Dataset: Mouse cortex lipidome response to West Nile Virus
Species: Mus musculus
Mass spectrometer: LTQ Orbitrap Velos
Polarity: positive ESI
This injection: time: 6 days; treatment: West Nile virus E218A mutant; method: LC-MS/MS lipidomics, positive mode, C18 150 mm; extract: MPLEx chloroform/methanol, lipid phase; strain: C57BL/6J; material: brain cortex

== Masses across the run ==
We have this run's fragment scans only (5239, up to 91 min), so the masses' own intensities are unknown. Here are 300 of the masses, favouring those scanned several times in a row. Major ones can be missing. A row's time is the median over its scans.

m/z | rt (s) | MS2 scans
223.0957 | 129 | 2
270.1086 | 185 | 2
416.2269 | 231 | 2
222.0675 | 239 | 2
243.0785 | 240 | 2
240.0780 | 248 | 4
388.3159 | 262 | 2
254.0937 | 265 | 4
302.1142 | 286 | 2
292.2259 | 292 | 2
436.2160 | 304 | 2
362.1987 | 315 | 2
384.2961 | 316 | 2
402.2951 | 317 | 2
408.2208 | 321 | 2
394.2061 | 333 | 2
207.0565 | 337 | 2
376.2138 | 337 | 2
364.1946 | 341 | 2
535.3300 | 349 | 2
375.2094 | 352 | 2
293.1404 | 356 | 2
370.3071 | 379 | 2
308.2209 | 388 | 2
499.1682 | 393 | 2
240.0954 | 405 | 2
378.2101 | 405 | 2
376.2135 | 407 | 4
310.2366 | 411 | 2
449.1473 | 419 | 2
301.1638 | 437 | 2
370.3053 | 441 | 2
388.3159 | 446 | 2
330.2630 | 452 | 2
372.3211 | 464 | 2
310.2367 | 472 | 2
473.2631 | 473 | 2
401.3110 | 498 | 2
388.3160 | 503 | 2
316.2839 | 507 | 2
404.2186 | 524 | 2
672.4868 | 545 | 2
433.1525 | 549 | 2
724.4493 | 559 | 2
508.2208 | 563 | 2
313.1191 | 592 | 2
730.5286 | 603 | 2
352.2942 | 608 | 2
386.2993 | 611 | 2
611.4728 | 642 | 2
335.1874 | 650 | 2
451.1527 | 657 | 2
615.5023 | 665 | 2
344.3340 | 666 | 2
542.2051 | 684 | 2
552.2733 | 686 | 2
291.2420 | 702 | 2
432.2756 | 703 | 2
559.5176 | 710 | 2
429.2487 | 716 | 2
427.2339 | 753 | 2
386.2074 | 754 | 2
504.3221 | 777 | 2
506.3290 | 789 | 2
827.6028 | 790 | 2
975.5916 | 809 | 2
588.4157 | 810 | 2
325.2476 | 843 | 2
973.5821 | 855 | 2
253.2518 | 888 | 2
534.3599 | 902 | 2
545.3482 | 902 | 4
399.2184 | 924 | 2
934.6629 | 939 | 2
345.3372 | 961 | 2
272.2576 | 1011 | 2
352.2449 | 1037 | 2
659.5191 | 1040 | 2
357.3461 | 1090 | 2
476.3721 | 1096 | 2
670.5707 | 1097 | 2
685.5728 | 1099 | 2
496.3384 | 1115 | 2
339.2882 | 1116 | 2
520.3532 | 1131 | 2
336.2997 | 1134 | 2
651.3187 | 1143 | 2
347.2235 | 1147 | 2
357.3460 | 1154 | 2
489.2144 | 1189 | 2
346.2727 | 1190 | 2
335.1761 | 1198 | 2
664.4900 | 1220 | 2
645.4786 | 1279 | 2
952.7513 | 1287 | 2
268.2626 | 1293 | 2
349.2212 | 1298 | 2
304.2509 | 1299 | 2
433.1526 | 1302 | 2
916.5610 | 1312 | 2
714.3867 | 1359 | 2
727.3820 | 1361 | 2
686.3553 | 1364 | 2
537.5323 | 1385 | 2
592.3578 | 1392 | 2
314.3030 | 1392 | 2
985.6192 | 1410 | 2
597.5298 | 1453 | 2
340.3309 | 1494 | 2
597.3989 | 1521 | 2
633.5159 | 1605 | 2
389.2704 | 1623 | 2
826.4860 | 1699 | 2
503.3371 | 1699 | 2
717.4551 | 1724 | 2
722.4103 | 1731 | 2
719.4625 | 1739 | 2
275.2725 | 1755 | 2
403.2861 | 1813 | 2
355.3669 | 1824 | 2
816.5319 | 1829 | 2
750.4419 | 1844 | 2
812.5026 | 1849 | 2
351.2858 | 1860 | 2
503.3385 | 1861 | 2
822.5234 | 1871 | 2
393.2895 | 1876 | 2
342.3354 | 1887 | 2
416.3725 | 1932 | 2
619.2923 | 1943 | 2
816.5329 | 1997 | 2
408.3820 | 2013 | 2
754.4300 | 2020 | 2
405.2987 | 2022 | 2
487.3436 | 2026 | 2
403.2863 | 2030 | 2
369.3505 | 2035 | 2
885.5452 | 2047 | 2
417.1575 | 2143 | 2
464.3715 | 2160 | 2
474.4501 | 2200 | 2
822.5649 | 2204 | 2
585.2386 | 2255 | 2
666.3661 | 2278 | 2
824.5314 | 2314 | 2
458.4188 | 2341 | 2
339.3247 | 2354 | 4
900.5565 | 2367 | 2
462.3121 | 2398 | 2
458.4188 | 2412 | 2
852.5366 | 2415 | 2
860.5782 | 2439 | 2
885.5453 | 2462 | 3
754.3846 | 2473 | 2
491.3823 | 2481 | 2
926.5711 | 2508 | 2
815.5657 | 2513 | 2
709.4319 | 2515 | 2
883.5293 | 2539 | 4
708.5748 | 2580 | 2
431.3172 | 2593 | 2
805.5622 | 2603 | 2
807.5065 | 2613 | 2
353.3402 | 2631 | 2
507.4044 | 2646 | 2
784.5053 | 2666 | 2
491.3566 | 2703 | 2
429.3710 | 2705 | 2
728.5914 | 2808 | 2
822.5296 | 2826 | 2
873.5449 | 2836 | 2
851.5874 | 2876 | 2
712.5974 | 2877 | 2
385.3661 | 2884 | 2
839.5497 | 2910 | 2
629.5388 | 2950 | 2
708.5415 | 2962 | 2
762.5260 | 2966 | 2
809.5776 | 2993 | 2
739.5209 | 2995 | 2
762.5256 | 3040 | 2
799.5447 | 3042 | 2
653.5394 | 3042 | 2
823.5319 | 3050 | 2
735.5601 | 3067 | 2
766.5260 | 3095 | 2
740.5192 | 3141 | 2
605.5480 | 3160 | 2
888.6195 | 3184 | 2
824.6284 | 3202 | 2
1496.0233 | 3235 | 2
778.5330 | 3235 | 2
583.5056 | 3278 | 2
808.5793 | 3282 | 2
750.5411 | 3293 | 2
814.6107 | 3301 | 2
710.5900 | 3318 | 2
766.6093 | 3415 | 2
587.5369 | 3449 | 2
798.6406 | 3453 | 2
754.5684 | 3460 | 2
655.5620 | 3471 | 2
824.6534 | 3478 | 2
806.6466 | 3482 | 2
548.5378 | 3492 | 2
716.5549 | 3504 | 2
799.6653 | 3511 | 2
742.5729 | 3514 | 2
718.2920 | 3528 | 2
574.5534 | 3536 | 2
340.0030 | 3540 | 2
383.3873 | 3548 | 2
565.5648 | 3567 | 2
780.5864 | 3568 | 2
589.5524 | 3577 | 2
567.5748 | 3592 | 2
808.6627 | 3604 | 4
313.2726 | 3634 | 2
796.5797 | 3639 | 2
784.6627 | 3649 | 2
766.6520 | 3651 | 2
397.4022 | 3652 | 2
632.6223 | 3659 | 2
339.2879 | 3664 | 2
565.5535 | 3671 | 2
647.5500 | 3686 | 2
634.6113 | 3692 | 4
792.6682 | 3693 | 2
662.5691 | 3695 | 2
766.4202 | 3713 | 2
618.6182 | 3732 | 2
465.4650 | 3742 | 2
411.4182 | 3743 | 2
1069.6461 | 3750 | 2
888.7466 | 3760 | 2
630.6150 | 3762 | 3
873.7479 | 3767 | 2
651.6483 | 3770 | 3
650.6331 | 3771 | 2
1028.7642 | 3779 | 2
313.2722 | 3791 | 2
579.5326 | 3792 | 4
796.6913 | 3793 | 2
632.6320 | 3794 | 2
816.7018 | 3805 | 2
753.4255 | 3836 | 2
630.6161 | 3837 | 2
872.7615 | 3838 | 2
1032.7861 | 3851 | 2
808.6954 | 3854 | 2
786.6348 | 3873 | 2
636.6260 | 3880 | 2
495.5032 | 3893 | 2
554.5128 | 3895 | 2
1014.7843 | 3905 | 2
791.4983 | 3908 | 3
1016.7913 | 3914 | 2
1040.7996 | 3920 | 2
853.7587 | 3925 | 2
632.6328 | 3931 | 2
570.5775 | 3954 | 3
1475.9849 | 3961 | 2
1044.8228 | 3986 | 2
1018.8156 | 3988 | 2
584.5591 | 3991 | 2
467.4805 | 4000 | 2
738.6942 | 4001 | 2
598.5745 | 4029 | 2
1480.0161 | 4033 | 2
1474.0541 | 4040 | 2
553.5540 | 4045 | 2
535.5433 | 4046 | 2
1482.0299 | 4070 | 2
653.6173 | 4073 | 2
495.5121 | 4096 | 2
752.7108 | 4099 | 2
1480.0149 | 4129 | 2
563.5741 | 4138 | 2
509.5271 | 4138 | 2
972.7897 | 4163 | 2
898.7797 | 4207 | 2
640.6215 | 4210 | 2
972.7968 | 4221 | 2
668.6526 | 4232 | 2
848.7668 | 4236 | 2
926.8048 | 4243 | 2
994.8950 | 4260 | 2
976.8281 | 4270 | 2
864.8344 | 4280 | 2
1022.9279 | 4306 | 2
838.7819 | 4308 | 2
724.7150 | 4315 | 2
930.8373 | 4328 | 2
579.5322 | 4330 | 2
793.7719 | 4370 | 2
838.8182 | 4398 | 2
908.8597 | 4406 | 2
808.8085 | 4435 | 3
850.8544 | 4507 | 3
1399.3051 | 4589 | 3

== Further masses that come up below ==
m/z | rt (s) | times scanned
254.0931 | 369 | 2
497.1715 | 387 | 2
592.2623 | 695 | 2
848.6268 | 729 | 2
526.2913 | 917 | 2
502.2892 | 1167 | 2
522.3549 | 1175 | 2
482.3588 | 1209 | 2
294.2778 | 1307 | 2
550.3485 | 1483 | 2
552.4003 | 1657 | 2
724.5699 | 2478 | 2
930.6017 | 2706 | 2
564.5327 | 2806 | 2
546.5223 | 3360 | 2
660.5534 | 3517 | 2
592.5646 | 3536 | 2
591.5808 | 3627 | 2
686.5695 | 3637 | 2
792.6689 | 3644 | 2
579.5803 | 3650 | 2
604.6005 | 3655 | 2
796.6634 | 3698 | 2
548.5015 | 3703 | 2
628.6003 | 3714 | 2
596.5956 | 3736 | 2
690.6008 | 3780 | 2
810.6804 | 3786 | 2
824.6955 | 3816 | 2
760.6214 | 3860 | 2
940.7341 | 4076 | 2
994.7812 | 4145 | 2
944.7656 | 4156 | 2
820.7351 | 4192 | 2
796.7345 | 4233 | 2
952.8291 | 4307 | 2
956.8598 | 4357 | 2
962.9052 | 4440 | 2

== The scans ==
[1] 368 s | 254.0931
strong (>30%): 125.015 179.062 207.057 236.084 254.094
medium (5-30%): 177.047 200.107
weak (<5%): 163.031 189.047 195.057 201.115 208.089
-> [M+H]+ of C13H16ClNO2; best candidate, uncertain: 2-(2-chlorophenyl)-2-[hydroxy(methyl)amino]cyclohexan-1-one, CN(O)C1(c2ccccc2Cl)CCCCC1=O. Class: Benzene and substituted derivatives.
Structure candidates for C13H16ClNO2 [M+H]+, most likely first:
  2-(2-chlorophenyl)-2-[hydroxy(methyl)amino]cyclohexan-1-one, CN(O)C1(c2ccccc2Cl)CCCCC1=O (56%)
  Cyclohexanone, 2-(2-chlorophenyl)-6-hydroxy-2-(methylamino), CNC1(c2ccccc2Cl)CCCC(O)C1=O (14%)
  something else (30%)
Peak assignments:
  125.015 C7H6Cl+ loss of C6H11NO2
  177.047 C11H10Cl+ loss of C2H7NO2
  179.062 C11H12Cl+ loss of C2H5NO2
  200.107 C13H14NO+
  207.057 C12H12ClO+ loss of CH5NO
  236.084 C13H15ClNO+ loss of H2O
  254.094 C13H17ClNO2+ precursor

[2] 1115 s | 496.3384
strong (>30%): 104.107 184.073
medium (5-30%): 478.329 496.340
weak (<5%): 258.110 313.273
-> Level 3: LPC 16:0 | C24H50NO7P | [M+H]+.
Peak assignments:
  104.107 C5H14NO+
  184.073 C5H15NO4P+
  478.329 C24H49NO6P+ loss of H2O
  496.340 C24H51NO7P+ precursor

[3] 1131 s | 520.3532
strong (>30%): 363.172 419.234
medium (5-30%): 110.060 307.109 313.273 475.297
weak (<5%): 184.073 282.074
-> [M+NH4]+ of C30H47O4P; best candidate, uncertain: bis(2,4-ditert-butylphenyl) ethyl phosphate, CCOP(=O)(Oc1ccc(C(C)(C)C)cc1C(C)(C)C)Oc1ccc(C(C)(C)C)cc1C(C)(C)C.
Structure candidates for C30H47O4P [M+NH4]+, most likely first:
  bis(2,4-ditert-butylphenyl) ethyl phosphate, CCOP(=O)(Oc1ccc(C(C)(C)C)cc1C(C)(C)C)Oc1ccc(C(C)(C)C)cc1C(C)(C)C (63%)
  something else (37%)
Peak assignments:
  307.109 C16H20O4P+
  363.172 C20H28O4P+ loss of C10H23N
  419.234 C24H36O4P+ loss of C6H15N
  475.297 C28H44O4P+ loss of C2H7N

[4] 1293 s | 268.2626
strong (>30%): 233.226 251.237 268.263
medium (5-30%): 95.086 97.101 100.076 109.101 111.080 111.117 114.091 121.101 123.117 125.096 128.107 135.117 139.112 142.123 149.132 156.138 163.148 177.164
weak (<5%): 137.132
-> Tentatively the lipid FA 17:1 amide (C17H33NO, [M+H]+).
Peak assignments:
  95.086 C7H11+ loss of C10H23NO
  97.101 C7H13+ loss of C10H21NO
  100.076 C5H10NO+ loss of C12H24
  109.101 C8H13+ loss of C9H21NO
  111.080 C7H11O+ loss of C10H23N
  111.117 C8H15+ loss of C9H19NO
  114.091 C6H12NO+ loss of C11H22
  121.101 C9H13+
  123.117 C9H15+ loss of C8H19NO
  125.096 C8H13O+ loss of C9H21N
  128.107 C7H14NO+ loss of C10H20
  135.117 C10H15+
  137.132 C10H17+ loss of C7H17NO
  139.112 C9H15O+ loss of C8H19N
  142.123 C8H16NO+ loss of C9H18
  156.138 C9H18NO+ loss of C8H16
  233.226 C17H29+ loss of H2O + NH3
  251.237 C17H31O+ loss of NH3
  268.263 C17H34NO+ precursor

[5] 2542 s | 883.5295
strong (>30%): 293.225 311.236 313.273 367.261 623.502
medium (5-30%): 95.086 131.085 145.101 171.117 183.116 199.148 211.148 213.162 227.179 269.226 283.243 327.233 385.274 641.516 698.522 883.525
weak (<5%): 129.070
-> [M+H]+ of PI 38:6, C47H79O13P.
Peak assignments:
  95.086 C7H11+
  129.070 C10H9+
  131.085 C10H11+
  145.101 C11H13+
  171.117 C13H15+
  199.148 C15H19+
  211.148 C16H19+
  227.179 C17H23+
  269.226 C20H29+
  283.243 C21H31+
  311.236 C22H31O+
  313.273 C19H37O3+
  327.233 C22H31O2+
  367.261 C18H40O5P+
  385.274 C25H37O3+
  641.516 C41H69O5+
  883.525 C47H80O13P+ precursor

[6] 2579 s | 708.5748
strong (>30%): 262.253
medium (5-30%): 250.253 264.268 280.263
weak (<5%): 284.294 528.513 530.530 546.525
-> Probably HexCer 36:2;O2, C42H79NO8, as [M+H-H2O]+.
Peak assignments:
  250.253 C17H32N+
  262.253 C18H32N+
  264.268 C18H34N+
  280.263 C18H34NO+

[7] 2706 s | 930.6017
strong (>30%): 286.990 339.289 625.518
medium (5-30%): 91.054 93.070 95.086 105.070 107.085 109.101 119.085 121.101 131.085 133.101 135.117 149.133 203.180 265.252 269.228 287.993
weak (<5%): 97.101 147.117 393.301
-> Tentatively the lipid PI 40:5 (C49H85O13P, [M+NH4]+).
Peak assignments:
  91.054 C7H7+
  93.070 C7H9+
  95.086 C7H11+
  97.101 C7H13+
  105.070 C8H9+
  107.085 C8H11+
  109.101 C8H13+
  119.085 C9H11+
  121.101 C9H13+
  131.085 C10H11+
  133.101 C10H13+
  135.117 C10H15+
  147.117 C11H15+
  149.133 C11H17+
  203.180 C15H23+
  265.252 C18H33O+
  339.289 C21H39O3+
  393.301 C24H41O4+

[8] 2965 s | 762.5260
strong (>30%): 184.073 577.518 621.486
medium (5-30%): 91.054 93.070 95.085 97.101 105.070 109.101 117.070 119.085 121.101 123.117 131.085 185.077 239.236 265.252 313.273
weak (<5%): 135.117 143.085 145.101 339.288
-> [M+H]+ of PS 34:1, C40H76NO10P (rule-based lipid annotation).
Peak assignments:
  91.054 C7H7+
  93.070 C7H9+
  95.085 C7H11+
  97.101 C7H13+
  105.070 C8H9+
  109.101 C8H13+
  117.070 C9H9+
  119.085 C9H11+
  121.101 C9H13+
  123.117 C9H15+
  131.085 C10H11+
  135.117 C10H15+
  143.085 C11H11+
  145.101 C11H13+
  239.236 C16H31O+
  265.252 C18H33O+
  313.273 C19H37O3+
  577.518 C37H69O4+ loss of C3H8NO6P
  621.486 C34H70O7P+ loss of C6H7NO3

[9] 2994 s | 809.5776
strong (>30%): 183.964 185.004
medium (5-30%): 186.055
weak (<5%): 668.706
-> Tentatively the lipid PE 40:6 (C45H78NO8P, [M+NH4]+). A better scan would help confirm this.
Peak assignments:
  183.964 C2H3NO7P+
  186.055 C11H8NO2+

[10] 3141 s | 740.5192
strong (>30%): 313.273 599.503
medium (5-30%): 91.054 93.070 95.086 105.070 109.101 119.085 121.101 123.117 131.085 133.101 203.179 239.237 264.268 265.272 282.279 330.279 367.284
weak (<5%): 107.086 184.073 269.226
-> phosphatidylethanolamine; PE 36:4; C41H74NO8P; [M+H]+.
Peak assignments:
  91.054 C7H7+
  93.070 C7H9+
  95.086 C7H11+
  105.070 C8H9+
  107.086 C8H11+
  109.101 C8H13+
  119.085 C9H11+
  121.101 C9H13+
  123.117 C9H15+
  131.085 C10H11+
  133.101 C10H13+
  203.179 C15H23+
  239.237 C16H31O+
  264.268 C18H34N+
  269.226 C20H29+
  282.279 C18H36NO+
  313.273 C19H37O3+
  330.279 C22H36NO+
  367.284 C22H39O4+
  599.503 C39H67O4+ loss of C2H8NO4P

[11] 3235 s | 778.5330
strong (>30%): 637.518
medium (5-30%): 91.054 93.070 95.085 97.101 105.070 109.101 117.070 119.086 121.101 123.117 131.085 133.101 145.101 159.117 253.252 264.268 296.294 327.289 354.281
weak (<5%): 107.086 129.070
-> Lipid: PE 39:6 (C44H76NO8P, [M+H]+). Only the total of carbons and double bonds is known.
Peak assignments:
  91.054 C7H7+
  93.070 C7H9+
  95.085 C7H11+
  97.101 C7H13+
  105.070 C8H9+
  107.086 C8H11+
  109.101 C8H13+
  117.070 C9H9+
  119.086 C9H11+
  121.101 C9H13+
  123.117 C9H15+
  129.070 C10H9+
  131.085 C10H11+
  133.101 C10H13+
  145.101 C11H13+
  159.117 C12H15+
  253.252 C17H33O+
  264.268 C18H34N+
  296.294 C19H38NO+
  327.289 C20H39O3+
  354.281 C24H36NO+
  637.518 C42H69O4+ loss of C2H8NO4P

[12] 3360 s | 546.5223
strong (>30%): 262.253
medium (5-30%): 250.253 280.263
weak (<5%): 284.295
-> Tentatively the lipid Cer 36:2;O2 (C36H69NO3, [M+H-H2O]+).
Peak assignments:
  250.253 C17H32N+
  262.253 C18H32N+
  280.263 C18H34NO+

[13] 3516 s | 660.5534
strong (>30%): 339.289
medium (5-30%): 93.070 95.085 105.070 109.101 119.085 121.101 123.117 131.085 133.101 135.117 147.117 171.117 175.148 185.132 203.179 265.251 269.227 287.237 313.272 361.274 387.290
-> Lipid: DG 38:5 (C41H70O5, [M+NH4]+). Only the total of carbons and double bonds is known.
Peak assignments:
  93.070 C7H9+
  95.085 C7H11+
  105.070 C8H9+
  109.101 C8H13+
  119.085 C9H11+
  121.101 C9H13+
  123.117 C9H15+
  131.085 C10H11+
  133.101 C10H13+
  135.117 C10H15+
  147.117 C11H15+
  171.117 C13H15+
  175.148 C13H19+
  185.132 C14H17+
  203.179 C15H23+
  265.251 C18H33O+
  269.227 C20H29+
  287.237 C20H31O+
  313.272 C19H37O3+
  339.289 C21H39O3+
  361.274 C23H37O3+
  387.290 C25H39O3+

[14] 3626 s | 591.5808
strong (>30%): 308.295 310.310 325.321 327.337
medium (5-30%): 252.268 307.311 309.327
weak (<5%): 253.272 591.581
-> Tentatively N-[2-[[(Z)-octadec-9-enoyl]amino]ethyl]octadecanamide, CCCCCCCCC=CCCCCCCCC(=O)NCCNC(=O)CCCCCCCCCCCCCCCCC or a related isomer (C38H74N2O2, [M+H]+). Class: Fatty Acyls.
Peak assignments:
  252.268 C17H34N+
  307.311 C20H39N2+
  308.295 C20H38NO+
  309.327 C20H41N2+
  310.310 C20H40NO+
  325.321 C20H41N2O+
  327.337 C20H43N2O+
  591.581 C38H75N2O2+ precursor

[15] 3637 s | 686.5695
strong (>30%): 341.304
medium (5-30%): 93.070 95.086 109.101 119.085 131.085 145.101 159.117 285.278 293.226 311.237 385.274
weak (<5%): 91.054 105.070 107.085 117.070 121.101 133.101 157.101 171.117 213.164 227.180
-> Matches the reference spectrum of DG 18:0_22:6: C43H72O5, ion [M+NH4]+. Double-bond positions are not determined. (diacylglycerol).
Peak assignments:
  91.054 C7H7+
  93.070 C7H9+
  95.086 C7H11+
  105.070 C8H9+
  107.085 C8H11+
  109.101 C8H13+
  117.070 C9H9+
  119.085 C9H11+
  121.101 C9H13+
  131.085 C10H11+
  133.101 C10H13+
  145.101 C11H13+
  157.101 C12H13+
  159.117 C12H15+
  171.117 C13H15+
  213.164 C16H21+
  227.180 C17H23+
  285.278 C18H37O2+
  293.226 C22H29+
  311.237 C22H31O+
  341.304 C21H41O3+
  385.274 C25H37O3+

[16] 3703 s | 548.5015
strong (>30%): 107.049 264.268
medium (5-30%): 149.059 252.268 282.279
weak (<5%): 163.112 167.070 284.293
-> The fragments point to ceramide: Cer 18:1;O2/17:2, C35H65NO3, [M+H]+.
Peak assignments:
  107.049 C7H7O+
  149.059 C9H9O2+
  163.112 C11H15O+
  167.070 C9H11O3+
  252.268 C17H34N+
  264.268 C18H34N+
  282.279 C18H36NO+

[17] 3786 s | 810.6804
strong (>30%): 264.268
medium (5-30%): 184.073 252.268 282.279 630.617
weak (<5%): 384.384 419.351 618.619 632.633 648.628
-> hexosylceramide; HexCer 18:1;O2/24:1; C48H91NO8; [M+H]+. Double-bond positions are not determined.
Peak assignments:
  252.268 C17H34N+
  264.268 C18H34N+
  282.279 C18H36NO+
  630.617 C42H80NO2+ loss of C6H12O6
  632.633 C42H82NO2+ loss of C6H10O6

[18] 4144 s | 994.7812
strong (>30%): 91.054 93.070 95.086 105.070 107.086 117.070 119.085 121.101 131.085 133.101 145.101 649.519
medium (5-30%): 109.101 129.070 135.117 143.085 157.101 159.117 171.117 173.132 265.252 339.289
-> Level 3: TG 62:13 | C65H100O6 | [M+NH4]+. Only the total of carbons and double bonds is known.
Peak assignments:
  91.054 C7H7+
  93.070 C7H9+
  95.086 C7H11+
  105.070 C8H9+
  107.086 C8H11+
  109.101 C8H13+
  117.070 C9H9+
  119.085 C9H11+
  121.101 C9H13+
  129.070 C10H9+
  131.085 C10H11+
  133.101 C10H13+
  135.117 C10H15+
  143.085 C11H11+
  145.101 C11H13+
  157.101 C12H13+
  159.117 C12H15+
  171.117 C13H15+
  173.132 C13H17+
  265.252 C18H33O+
  339.289 C21H39O3+
  649.519 C43H69O4+

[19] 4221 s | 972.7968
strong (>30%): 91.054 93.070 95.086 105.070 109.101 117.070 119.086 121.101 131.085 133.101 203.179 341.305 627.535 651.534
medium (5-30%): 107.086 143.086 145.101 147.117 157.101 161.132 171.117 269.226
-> triacylglycerol; TG 60:10; C63H102O6; [M+NH4]+.
Peak assignments:
  91.054 C7H7+
  93.070 C7H9+
  95.086 C7H11+
  105.070 C8H9+
  107.086 C8H11+
  109.101 C8H13+
  117.070 C9H9+
  119.086 C9H11+
  121.101 C9H13+
  131.085 C10H11+
  133.101 C10H13+
  143.086 C11H11+
  145.101 C11H13+
  147.117 C11H15+
  157.101 C12H13+
  161.132 C12H17+
  171.117 C13H15+
  203.179 C15H23+
  269.226 C20H29+
  341.305 C21H41O3+
  627.535 C41H71O4+
  651.534 C43H71O4+

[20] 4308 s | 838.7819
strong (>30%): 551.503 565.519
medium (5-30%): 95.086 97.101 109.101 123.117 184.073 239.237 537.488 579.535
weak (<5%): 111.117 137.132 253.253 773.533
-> [M+NH4]+ of TG 49:0, C52H100O6 (rule-based lipid annotation).
Peak assignments:
  95.086 C7H11+
  97.101 C7H13+
  109.101 C8H13+
  123.117 C9H15+
  137.132 C10H17+
  239.237 C16H31O+
  253.253 C17H33O+
  537.488 C34H65O4+
  551.503 C35H67O4+
  565.519 C36H69O4+
  579.535 C37H71O4+

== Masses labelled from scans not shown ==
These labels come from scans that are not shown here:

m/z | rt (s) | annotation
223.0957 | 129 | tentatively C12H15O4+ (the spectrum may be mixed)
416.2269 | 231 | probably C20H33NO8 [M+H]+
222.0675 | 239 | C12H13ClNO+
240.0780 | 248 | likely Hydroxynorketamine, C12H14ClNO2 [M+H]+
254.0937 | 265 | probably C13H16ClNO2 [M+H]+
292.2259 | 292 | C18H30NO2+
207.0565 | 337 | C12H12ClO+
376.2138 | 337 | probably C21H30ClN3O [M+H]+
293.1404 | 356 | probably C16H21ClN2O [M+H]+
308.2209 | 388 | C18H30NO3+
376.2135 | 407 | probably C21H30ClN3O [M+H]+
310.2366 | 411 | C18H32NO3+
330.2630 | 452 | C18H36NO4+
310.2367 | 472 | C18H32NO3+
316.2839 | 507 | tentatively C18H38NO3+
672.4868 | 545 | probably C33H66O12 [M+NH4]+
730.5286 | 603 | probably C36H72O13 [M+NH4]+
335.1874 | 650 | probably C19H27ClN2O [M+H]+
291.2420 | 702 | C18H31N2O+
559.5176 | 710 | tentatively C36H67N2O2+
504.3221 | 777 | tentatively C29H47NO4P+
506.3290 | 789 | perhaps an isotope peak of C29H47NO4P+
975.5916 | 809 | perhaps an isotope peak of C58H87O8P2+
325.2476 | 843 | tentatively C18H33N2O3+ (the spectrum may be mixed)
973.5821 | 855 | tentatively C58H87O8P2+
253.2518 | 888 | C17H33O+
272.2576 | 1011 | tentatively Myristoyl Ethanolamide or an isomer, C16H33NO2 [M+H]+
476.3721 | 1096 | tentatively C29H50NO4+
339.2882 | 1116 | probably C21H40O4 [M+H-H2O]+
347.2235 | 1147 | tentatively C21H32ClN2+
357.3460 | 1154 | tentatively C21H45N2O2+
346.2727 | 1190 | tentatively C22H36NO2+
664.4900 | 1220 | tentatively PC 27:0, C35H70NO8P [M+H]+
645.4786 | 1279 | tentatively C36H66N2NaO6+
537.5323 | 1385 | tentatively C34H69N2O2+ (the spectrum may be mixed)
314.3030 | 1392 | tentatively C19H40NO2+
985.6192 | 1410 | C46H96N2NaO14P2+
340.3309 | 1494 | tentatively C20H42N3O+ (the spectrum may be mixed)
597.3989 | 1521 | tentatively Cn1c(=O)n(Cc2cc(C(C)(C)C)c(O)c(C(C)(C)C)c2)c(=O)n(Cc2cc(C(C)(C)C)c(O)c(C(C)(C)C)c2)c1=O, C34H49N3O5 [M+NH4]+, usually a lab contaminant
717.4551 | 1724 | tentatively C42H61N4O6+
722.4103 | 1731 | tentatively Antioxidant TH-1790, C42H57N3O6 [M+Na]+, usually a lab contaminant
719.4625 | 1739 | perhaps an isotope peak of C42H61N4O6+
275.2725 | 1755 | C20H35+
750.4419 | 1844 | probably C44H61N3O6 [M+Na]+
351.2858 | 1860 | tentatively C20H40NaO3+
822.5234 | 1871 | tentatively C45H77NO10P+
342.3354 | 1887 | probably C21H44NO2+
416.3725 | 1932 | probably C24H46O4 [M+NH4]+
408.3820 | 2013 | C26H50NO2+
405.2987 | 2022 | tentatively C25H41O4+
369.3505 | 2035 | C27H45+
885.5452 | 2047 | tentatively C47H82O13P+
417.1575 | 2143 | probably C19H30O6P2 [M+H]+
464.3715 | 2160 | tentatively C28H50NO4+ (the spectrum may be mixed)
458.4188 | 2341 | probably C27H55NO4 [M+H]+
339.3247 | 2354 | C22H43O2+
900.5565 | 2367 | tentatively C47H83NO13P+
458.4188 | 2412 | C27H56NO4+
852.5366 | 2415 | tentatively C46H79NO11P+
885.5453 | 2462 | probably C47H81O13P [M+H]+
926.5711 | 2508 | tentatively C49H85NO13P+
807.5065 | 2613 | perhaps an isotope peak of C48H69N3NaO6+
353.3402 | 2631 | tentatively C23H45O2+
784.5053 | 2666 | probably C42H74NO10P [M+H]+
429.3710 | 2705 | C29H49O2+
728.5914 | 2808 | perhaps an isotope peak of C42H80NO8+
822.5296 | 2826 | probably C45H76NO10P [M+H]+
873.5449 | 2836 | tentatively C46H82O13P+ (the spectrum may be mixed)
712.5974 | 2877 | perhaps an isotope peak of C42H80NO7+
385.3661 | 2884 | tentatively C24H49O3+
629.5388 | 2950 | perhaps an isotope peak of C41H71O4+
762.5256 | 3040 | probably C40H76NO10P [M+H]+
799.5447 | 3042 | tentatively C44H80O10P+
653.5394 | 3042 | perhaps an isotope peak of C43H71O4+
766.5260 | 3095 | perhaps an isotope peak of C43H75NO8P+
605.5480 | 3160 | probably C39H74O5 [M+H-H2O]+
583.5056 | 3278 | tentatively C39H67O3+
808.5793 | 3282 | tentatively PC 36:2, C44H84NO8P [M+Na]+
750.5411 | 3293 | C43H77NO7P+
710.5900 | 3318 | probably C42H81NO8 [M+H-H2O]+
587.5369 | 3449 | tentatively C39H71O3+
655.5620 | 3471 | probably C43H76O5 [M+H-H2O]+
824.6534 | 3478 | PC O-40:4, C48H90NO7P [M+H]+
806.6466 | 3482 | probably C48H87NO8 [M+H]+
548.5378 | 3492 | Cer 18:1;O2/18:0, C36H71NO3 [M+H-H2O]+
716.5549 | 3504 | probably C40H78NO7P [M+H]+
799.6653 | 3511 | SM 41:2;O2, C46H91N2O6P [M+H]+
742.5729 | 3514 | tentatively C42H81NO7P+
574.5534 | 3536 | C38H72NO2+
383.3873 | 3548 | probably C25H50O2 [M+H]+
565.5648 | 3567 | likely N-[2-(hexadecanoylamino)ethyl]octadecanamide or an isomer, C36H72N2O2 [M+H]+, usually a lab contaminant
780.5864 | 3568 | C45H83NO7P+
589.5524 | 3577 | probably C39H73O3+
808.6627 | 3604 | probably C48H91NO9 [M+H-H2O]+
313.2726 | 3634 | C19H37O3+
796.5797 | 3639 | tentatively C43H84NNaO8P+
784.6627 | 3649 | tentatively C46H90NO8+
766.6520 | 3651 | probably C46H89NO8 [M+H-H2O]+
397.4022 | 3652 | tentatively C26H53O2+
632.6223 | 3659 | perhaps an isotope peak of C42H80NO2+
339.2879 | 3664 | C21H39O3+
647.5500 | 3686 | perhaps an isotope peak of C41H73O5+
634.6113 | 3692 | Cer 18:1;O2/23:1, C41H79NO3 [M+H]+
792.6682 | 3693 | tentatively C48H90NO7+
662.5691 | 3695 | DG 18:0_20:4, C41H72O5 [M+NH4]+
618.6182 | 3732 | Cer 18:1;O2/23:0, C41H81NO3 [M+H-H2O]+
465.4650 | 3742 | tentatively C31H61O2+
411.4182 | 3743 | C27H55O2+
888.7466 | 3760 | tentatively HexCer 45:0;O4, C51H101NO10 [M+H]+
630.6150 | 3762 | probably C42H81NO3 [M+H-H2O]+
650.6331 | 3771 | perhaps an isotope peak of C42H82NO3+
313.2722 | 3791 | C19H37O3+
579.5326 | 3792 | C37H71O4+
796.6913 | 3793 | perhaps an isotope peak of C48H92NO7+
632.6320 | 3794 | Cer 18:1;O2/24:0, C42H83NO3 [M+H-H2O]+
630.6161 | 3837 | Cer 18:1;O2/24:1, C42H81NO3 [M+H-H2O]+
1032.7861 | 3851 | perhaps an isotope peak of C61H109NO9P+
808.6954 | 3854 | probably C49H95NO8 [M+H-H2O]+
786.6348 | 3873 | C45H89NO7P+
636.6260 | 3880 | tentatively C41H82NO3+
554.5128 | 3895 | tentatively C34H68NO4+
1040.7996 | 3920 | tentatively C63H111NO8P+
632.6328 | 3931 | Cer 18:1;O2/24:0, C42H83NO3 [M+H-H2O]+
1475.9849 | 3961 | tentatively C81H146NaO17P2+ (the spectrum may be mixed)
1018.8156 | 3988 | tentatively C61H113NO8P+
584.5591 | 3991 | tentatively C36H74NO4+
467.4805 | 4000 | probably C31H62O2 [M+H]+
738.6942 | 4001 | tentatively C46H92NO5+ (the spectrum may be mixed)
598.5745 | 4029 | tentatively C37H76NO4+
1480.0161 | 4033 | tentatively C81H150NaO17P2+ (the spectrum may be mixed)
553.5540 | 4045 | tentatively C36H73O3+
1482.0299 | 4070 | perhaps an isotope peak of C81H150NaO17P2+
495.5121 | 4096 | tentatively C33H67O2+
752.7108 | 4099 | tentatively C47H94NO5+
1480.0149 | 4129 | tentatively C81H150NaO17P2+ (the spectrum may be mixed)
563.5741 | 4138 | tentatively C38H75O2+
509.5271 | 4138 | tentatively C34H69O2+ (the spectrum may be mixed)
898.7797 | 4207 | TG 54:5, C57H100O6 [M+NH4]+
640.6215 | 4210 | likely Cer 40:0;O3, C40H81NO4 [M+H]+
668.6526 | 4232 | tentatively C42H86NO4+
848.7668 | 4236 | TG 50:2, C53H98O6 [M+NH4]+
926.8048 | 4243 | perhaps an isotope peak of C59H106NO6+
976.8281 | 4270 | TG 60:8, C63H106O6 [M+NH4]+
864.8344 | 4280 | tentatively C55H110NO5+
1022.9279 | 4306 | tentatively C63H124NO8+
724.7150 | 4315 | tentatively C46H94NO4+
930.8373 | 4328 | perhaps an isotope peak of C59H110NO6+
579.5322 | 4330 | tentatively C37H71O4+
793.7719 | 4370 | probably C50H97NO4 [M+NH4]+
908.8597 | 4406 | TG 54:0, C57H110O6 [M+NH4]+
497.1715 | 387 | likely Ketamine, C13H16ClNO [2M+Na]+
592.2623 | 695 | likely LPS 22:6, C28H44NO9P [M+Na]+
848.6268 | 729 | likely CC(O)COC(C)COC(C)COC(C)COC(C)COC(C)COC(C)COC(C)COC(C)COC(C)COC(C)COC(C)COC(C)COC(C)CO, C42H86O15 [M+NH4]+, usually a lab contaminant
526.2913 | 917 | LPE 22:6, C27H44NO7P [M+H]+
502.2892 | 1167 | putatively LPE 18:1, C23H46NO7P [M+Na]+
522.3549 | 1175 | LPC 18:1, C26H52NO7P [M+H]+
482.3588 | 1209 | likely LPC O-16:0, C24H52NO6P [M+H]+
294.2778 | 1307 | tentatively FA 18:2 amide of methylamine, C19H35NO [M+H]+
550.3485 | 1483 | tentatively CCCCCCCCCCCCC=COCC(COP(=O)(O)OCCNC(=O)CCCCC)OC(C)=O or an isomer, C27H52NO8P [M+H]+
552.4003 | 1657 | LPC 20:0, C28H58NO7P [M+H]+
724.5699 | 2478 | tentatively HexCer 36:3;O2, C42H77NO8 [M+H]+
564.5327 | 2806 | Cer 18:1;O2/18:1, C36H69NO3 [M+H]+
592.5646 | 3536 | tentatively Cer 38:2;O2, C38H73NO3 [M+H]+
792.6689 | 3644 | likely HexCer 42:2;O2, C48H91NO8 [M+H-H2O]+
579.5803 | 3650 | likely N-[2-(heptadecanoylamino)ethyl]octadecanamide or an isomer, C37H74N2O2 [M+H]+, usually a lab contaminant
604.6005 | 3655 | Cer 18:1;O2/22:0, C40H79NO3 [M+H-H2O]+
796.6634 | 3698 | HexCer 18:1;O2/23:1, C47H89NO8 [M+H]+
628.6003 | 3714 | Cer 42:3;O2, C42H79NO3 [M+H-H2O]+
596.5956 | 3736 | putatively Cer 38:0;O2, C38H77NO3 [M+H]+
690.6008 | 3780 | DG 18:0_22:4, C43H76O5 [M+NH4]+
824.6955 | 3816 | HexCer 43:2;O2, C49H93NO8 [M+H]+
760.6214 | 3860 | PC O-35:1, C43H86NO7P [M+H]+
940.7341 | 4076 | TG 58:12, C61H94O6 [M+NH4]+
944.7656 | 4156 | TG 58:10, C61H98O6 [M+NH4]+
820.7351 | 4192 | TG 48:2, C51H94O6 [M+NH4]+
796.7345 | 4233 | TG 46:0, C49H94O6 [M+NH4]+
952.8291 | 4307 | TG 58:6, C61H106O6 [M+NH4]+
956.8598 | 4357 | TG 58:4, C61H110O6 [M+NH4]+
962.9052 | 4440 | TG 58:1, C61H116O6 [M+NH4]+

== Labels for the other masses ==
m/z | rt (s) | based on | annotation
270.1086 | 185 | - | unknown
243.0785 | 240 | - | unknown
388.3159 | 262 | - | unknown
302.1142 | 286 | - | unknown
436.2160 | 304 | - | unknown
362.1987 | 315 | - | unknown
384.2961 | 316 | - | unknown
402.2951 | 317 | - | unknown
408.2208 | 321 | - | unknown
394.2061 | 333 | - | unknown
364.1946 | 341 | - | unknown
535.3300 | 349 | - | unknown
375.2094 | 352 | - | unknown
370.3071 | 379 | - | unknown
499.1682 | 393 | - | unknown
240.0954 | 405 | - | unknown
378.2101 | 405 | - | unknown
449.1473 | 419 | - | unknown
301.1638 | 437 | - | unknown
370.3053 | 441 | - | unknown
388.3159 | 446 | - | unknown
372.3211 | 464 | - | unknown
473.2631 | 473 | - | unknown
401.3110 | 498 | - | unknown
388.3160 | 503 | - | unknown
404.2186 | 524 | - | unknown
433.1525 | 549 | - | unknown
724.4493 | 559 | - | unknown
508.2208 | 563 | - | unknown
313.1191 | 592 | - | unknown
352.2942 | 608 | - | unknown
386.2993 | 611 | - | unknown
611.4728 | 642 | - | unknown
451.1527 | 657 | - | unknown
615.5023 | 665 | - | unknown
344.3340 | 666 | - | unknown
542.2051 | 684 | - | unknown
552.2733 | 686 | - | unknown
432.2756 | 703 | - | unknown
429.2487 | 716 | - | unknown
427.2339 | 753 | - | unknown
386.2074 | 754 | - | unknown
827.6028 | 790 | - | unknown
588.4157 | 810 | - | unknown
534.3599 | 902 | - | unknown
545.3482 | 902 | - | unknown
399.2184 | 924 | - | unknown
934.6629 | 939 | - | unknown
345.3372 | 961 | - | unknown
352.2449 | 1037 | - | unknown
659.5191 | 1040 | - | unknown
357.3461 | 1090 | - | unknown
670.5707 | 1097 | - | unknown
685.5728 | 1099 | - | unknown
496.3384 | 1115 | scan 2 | LPC 16:0, C24H50NO7P [M+H]+
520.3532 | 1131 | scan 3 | tentatively bis(2,4-ditert-butylphenyl) ethyl phosphate, C30H47O4P [M+NH4]+, usually a lab contaminant
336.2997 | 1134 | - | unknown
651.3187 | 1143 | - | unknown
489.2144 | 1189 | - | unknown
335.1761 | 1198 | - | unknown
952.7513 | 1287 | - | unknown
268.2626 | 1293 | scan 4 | tentatively FA 17:1 amide, C17H33NO [M+H]+, usually a lab contaminant
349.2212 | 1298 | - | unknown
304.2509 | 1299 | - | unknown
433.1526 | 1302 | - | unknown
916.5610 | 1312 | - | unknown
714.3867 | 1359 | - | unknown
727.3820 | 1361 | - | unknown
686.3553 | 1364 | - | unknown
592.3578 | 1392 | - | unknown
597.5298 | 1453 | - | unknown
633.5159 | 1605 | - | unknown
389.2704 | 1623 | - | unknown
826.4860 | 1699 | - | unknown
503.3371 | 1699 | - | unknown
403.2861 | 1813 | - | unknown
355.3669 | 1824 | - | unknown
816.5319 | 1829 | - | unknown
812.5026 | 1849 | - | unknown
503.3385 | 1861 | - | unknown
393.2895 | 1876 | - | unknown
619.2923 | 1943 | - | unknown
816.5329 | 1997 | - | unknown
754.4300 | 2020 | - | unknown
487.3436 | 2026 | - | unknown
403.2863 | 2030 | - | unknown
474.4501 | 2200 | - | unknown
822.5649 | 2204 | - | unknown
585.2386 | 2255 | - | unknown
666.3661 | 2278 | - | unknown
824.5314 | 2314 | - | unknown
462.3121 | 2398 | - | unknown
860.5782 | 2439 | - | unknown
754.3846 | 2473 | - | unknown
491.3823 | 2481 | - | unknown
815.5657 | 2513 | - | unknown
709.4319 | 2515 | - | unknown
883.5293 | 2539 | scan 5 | PI 38:6, C47H79O13P [M+H]+
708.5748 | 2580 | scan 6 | likely HexCer 36:2;O2, C42H79NO8 [M+H-H2O]+
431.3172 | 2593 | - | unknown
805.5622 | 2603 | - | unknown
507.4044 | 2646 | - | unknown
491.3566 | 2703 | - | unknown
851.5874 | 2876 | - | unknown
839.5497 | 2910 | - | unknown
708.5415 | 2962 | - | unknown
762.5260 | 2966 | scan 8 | PS 34:1, C40H76NO10P [M+H]+
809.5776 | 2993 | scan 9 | tentatively PE 40:6, C45H78NO8P [M+NH4]+
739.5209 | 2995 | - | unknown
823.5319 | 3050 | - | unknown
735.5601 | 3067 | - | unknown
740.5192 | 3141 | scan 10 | PE 36:4, C41H74NO8P [M+H]+
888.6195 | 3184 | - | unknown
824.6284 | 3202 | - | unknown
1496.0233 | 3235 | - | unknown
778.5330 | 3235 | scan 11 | PE 39:6, C44H76NO8P [M+H]+
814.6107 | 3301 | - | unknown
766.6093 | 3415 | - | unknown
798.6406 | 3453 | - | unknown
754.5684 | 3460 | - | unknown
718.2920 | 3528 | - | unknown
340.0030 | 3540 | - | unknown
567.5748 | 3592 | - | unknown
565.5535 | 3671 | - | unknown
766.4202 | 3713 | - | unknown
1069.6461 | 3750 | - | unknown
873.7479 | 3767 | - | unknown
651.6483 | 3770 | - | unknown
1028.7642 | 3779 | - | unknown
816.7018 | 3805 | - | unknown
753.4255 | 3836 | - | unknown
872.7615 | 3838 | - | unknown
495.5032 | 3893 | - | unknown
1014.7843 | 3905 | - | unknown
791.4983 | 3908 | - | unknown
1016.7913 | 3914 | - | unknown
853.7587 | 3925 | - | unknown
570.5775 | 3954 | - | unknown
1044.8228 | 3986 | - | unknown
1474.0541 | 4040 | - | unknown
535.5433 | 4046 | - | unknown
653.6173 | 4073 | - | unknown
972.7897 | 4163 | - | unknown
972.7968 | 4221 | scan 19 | TG 60:10, C63H102O6 [M+NH4]+
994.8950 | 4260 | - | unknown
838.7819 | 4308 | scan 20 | TG 49:0, C52H100O6 [M+NH4]+
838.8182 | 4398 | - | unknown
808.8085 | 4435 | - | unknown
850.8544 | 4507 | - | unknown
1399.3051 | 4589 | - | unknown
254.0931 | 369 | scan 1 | tentatively 2-(2-chlorophenyl)-2-[hydroxy(methyl)amino]cyclohexan-1-one, C13H16ClNO2 [M+H]+
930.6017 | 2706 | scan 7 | tentatively PI 40:5, C49H85O13P [M+NH4]+
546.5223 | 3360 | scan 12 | tentatively Cer 36:2;O2, C36H69NO3 [M+H-H2O]+
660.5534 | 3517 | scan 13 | DG 38:5, C41H70O5 [M+NH4]+
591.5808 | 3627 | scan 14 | tentatively N-[2-[[(Z)-octadec-9-enoyl]amino]ethyl]octadecanamide or an isomer, C38H74N2O2 [M+H]+, usually a lab contaminant
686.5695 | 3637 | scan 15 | putatively DG 18:0_22:6, C43H72O5 [M+NH4]+
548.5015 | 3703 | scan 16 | Cer 18:1;O2/17:2, C35H65NO3 [M+H]+
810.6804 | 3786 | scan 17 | HexCer 18:1;O2/24:1, C48H91NO8 [M+H]+
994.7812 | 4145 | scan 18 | TG 62:13, C65H100O6 [M+NH4]+

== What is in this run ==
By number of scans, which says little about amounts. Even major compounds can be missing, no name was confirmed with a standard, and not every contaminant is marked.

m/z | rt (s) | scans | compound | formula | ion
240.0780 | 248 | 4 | likely Hydroxynorketamine | C12H14ClNO2 | [M+H]+
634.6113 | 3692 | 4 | Cer 18:1;O2/23:1 | C41H79NO3 | [M+H]+
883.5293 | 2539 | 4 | PI 38:6 | C47H79O13P | [M+H]+
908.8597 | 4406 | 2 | TG 54:0 | C57H110O6 | [M+NH4]+
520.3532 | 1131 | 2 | tentatively bis(2,4-ditert-butylphenyl) ethyl phosphate, usually a lab contaminant | C30H47O4P | [M+NH4]+
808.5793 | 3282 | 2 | tentatively PC 36:2 | C44H84NO8P | [M+Na]+
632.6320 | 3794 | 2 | Cer 18:1;O2/24:0 | C42H83NO3 | [M+H-H2O]+
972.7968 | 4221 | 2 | TG 60:10 | C63H102O6 | [M+NH4]+
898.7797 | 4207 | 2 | TG 54:5 | C57H100O6 | [M+NH4]+
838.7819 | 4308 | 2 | TG 49:0 | C52H100O6 | [M+NH4]+
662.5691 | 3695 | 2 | DG 18:0_20:4 | C41H72O5 | [M+NH4]+
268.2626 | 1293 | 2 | tentatively FA 17:1 amide, usually a lab contaminant | C17H33NO | [M+H]+
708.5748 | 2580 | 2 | likely HexCer 36:2;O2 | C42H79NO8 | [M+H-H2O]+
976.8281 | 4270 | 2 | TG 60:8 | C63H106O6 | [M+NH4]+
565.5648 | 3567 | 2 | likely N-[2-(hexadecanoylamino)ethyl]octadecanamide or an isomer, usually a lab contaminant | C36H72N2O2 | [M+H]+
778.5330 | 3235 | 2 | PE 39:6 | C44H76NO8P | [M+H]+
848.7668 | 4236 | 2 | TG 50:2 | C53H98O6 | [M+NH4]+
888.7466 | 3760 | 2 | tentatively HexCer 45:0;O4 | C51H101NO10 | [M+H]+
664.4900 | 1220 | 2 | tentatively PC 27:0 | C35H70NO8P | [M+H]+
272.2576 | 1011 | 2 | tentatively Myristoyl Ethanolamide or an isomer | C16H33NO2 | [M+H]+
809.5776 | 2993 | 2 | tentatively PE 40:6 | C45H78NO8P | [M+NH4]+
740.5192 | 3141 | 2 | PE 36:4 | C41H74NO8P | [M+H]+
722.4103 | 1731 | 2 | tentatively Antioxidant TH-1790, usually a lab contaminant | C42H57N3O6 | [M+Na]+
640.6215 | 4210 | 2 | likely Cer 40:0;O3 | C40H81NO4 | [M+H]+
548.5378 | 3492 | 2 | Cer 18:1;O2/18:0 | C36H71NO3 | [M+H-H2O]+
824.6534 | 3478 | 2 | PC O-40:4 | C48H90NO7P | [M+H]+
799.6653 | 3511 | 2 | SM 41:2;O2 | C46H91N2O6P | [M+H]+
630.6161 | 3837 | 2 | Cer 18:1;O2/24:1 | C42H81NO3 | [M+H-H2O]+
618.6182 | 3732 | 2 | Cer 18:1;O2/23:0 | C41H81NO3 | [M+H-H2O]+
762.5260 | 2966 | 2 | PS 34:1 | C40H76NO10P | [M+H]+
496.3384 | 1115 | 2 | LPC 16:0 | C24H50NO7P | [M+H]+
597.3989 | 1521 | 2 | tentatively Cn1c(=O)n(Cc2cc(C(C)(C)C)c(O)c(C(C)(C)C)c2)c(=O)n(Cc2cc(C(C)(C)C)c(O)c(C(C)(C)C)c2)c1=O, usually a lab contaminant | C34H49N3O5 | [M+NH4]+
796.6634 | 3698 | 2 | HexCer 18:1;O2/23:1 | C47H89NO8 | [M+H]+
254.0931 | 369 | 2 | tentatively 2-(2-chlorophenyl)-2-[hydroxy(methyl)amino]cyclohexan-1-one | C13H16ClNO2 | [M+H]+
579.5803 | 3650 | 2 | likely N-[2-(heptadecanoylamino)ethyl]octadecanamide or an isomer, usually a lab contaminant | C37H74N2O2 | [M+H]+
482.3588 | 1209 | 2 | likely LPC O-16:0 | C24H52NO6P | [M+H]+
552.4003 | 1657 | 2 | LPC 20:0 | C28H58NO7P | [M+H]+
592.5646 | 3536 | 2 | tentatively Cer 38:2;O2 | C38H73NO3 | [M+H]+
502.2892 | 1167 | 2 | putatively LPE 18:1 | C23H46NO7P | [M+Na]+
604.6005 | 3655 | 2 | Cer 18:1;O2/22:0 | C40H79NO3 | [M+H-H2O]+
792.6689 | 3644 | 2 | likely HexCer 42:2;O2 | C48H91NO8 | [M+H-H2O]+
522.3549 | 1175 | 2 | LPC 18:1 | C26H52NO7P | [M+H]+
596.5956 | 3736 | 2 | putatively Cer 38:0;O2 | C38H77NO3 | [M+H]+
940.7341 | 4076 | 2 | TG 58:12 | C61H94O6 | [M+NH4]+
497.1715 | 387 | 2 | likely Ketamine | C13H16ClNO | [2M+Na]+
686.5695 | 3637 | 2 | putatively DG 18:0_22:6 | C43H72O5 | [M+NH4]+
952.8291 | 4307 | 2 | TG 58:6 | C61H106O6 | [M+NH4]+
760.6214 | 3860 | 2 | PC O-35:1 | C43H86NO7P | [M+H]+
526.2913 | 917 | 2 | LPE 22:6 | C27H44NO7P | [M+H]+
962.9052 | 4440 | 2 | TG 58:1 | C61H116O6 | [M+NH4]+
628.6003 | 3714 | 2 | Cer 42:3;O2 | C42H79NO3 | [M+H-H2O]+
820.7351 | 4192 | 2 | TG 48:2 | C51H94O6 | [M+NH4]+
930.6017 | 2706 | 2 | tentatively PI 40:5 | C49H85O13P | [M+NH4]+
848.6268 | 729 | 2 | likely CC(O)COC(C)COC(C)COC(C)COC(C)COC(C)COC(C)COC(C)COC(C)COC(C)COC(C)COC(C)COC(C)COC(C)CO, usually a lab contaminant | C42H86O15 | [M+NH4]+
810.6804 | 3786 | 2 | HexCer 18:1;O2/24:1 | C48H91NO8 | [M+H]+
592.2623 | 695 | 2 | likely LPS 22:6 | C28H44NO9P | [M+Na]+
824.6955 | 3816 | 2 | HexCer 43:2;O2 | C49H93NO8 | [M+H]+
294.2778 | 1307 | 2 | tentatively FA 18:2 amide of methylamine | C19H35NO | [M+H]+
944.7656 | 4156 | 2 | TG 58:10 | C61H98O6 | [M+NH4]+
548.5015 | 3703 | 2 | Cer 18:1;O2/17:2 | C35H65NO3 | [M+H]+
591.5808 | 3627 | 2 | tentatively N-[2-[[(Z)-octadec-9-enoyl]amino]ethyl]octadecanamide or an isomer, usually a lab contaminant | C38H74N2O2 | [M+H]+
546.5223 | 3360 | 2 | tentatively Cer 36:2;O2 | C36H69NO3 | [M+H-H2O]+
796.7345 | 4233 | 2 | TG 46:0 | C49H94O6 | [M+NH4]+
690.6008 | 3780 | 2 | DG 18:0_22:4 | C43H76O5 | [M+NH4]+
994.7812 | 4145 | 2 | TG 62:13 | C65H100O6 | [M+NH4]+
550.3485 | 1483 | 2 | tentatively CCCCCCCCCCCCC=COCC(COP(=O)(O)OCCNC(=O)CCCCC)OC(C)=O or an isomer | C27H52NO8P | [M+H]+
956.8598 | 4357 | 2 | TG 58:4 | C61H110O6 | [M+NH4]+
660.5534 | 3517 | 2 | DG 38:5 | C41H70O5 | [M+NH4]+
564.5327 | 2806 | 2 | Cer 18:1;O2/18:1 | C36H69NO3 | [M+H]+
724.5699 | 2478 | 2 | tentatively HexCer 36:3;O2 | C42H77NO8 | [M+H]+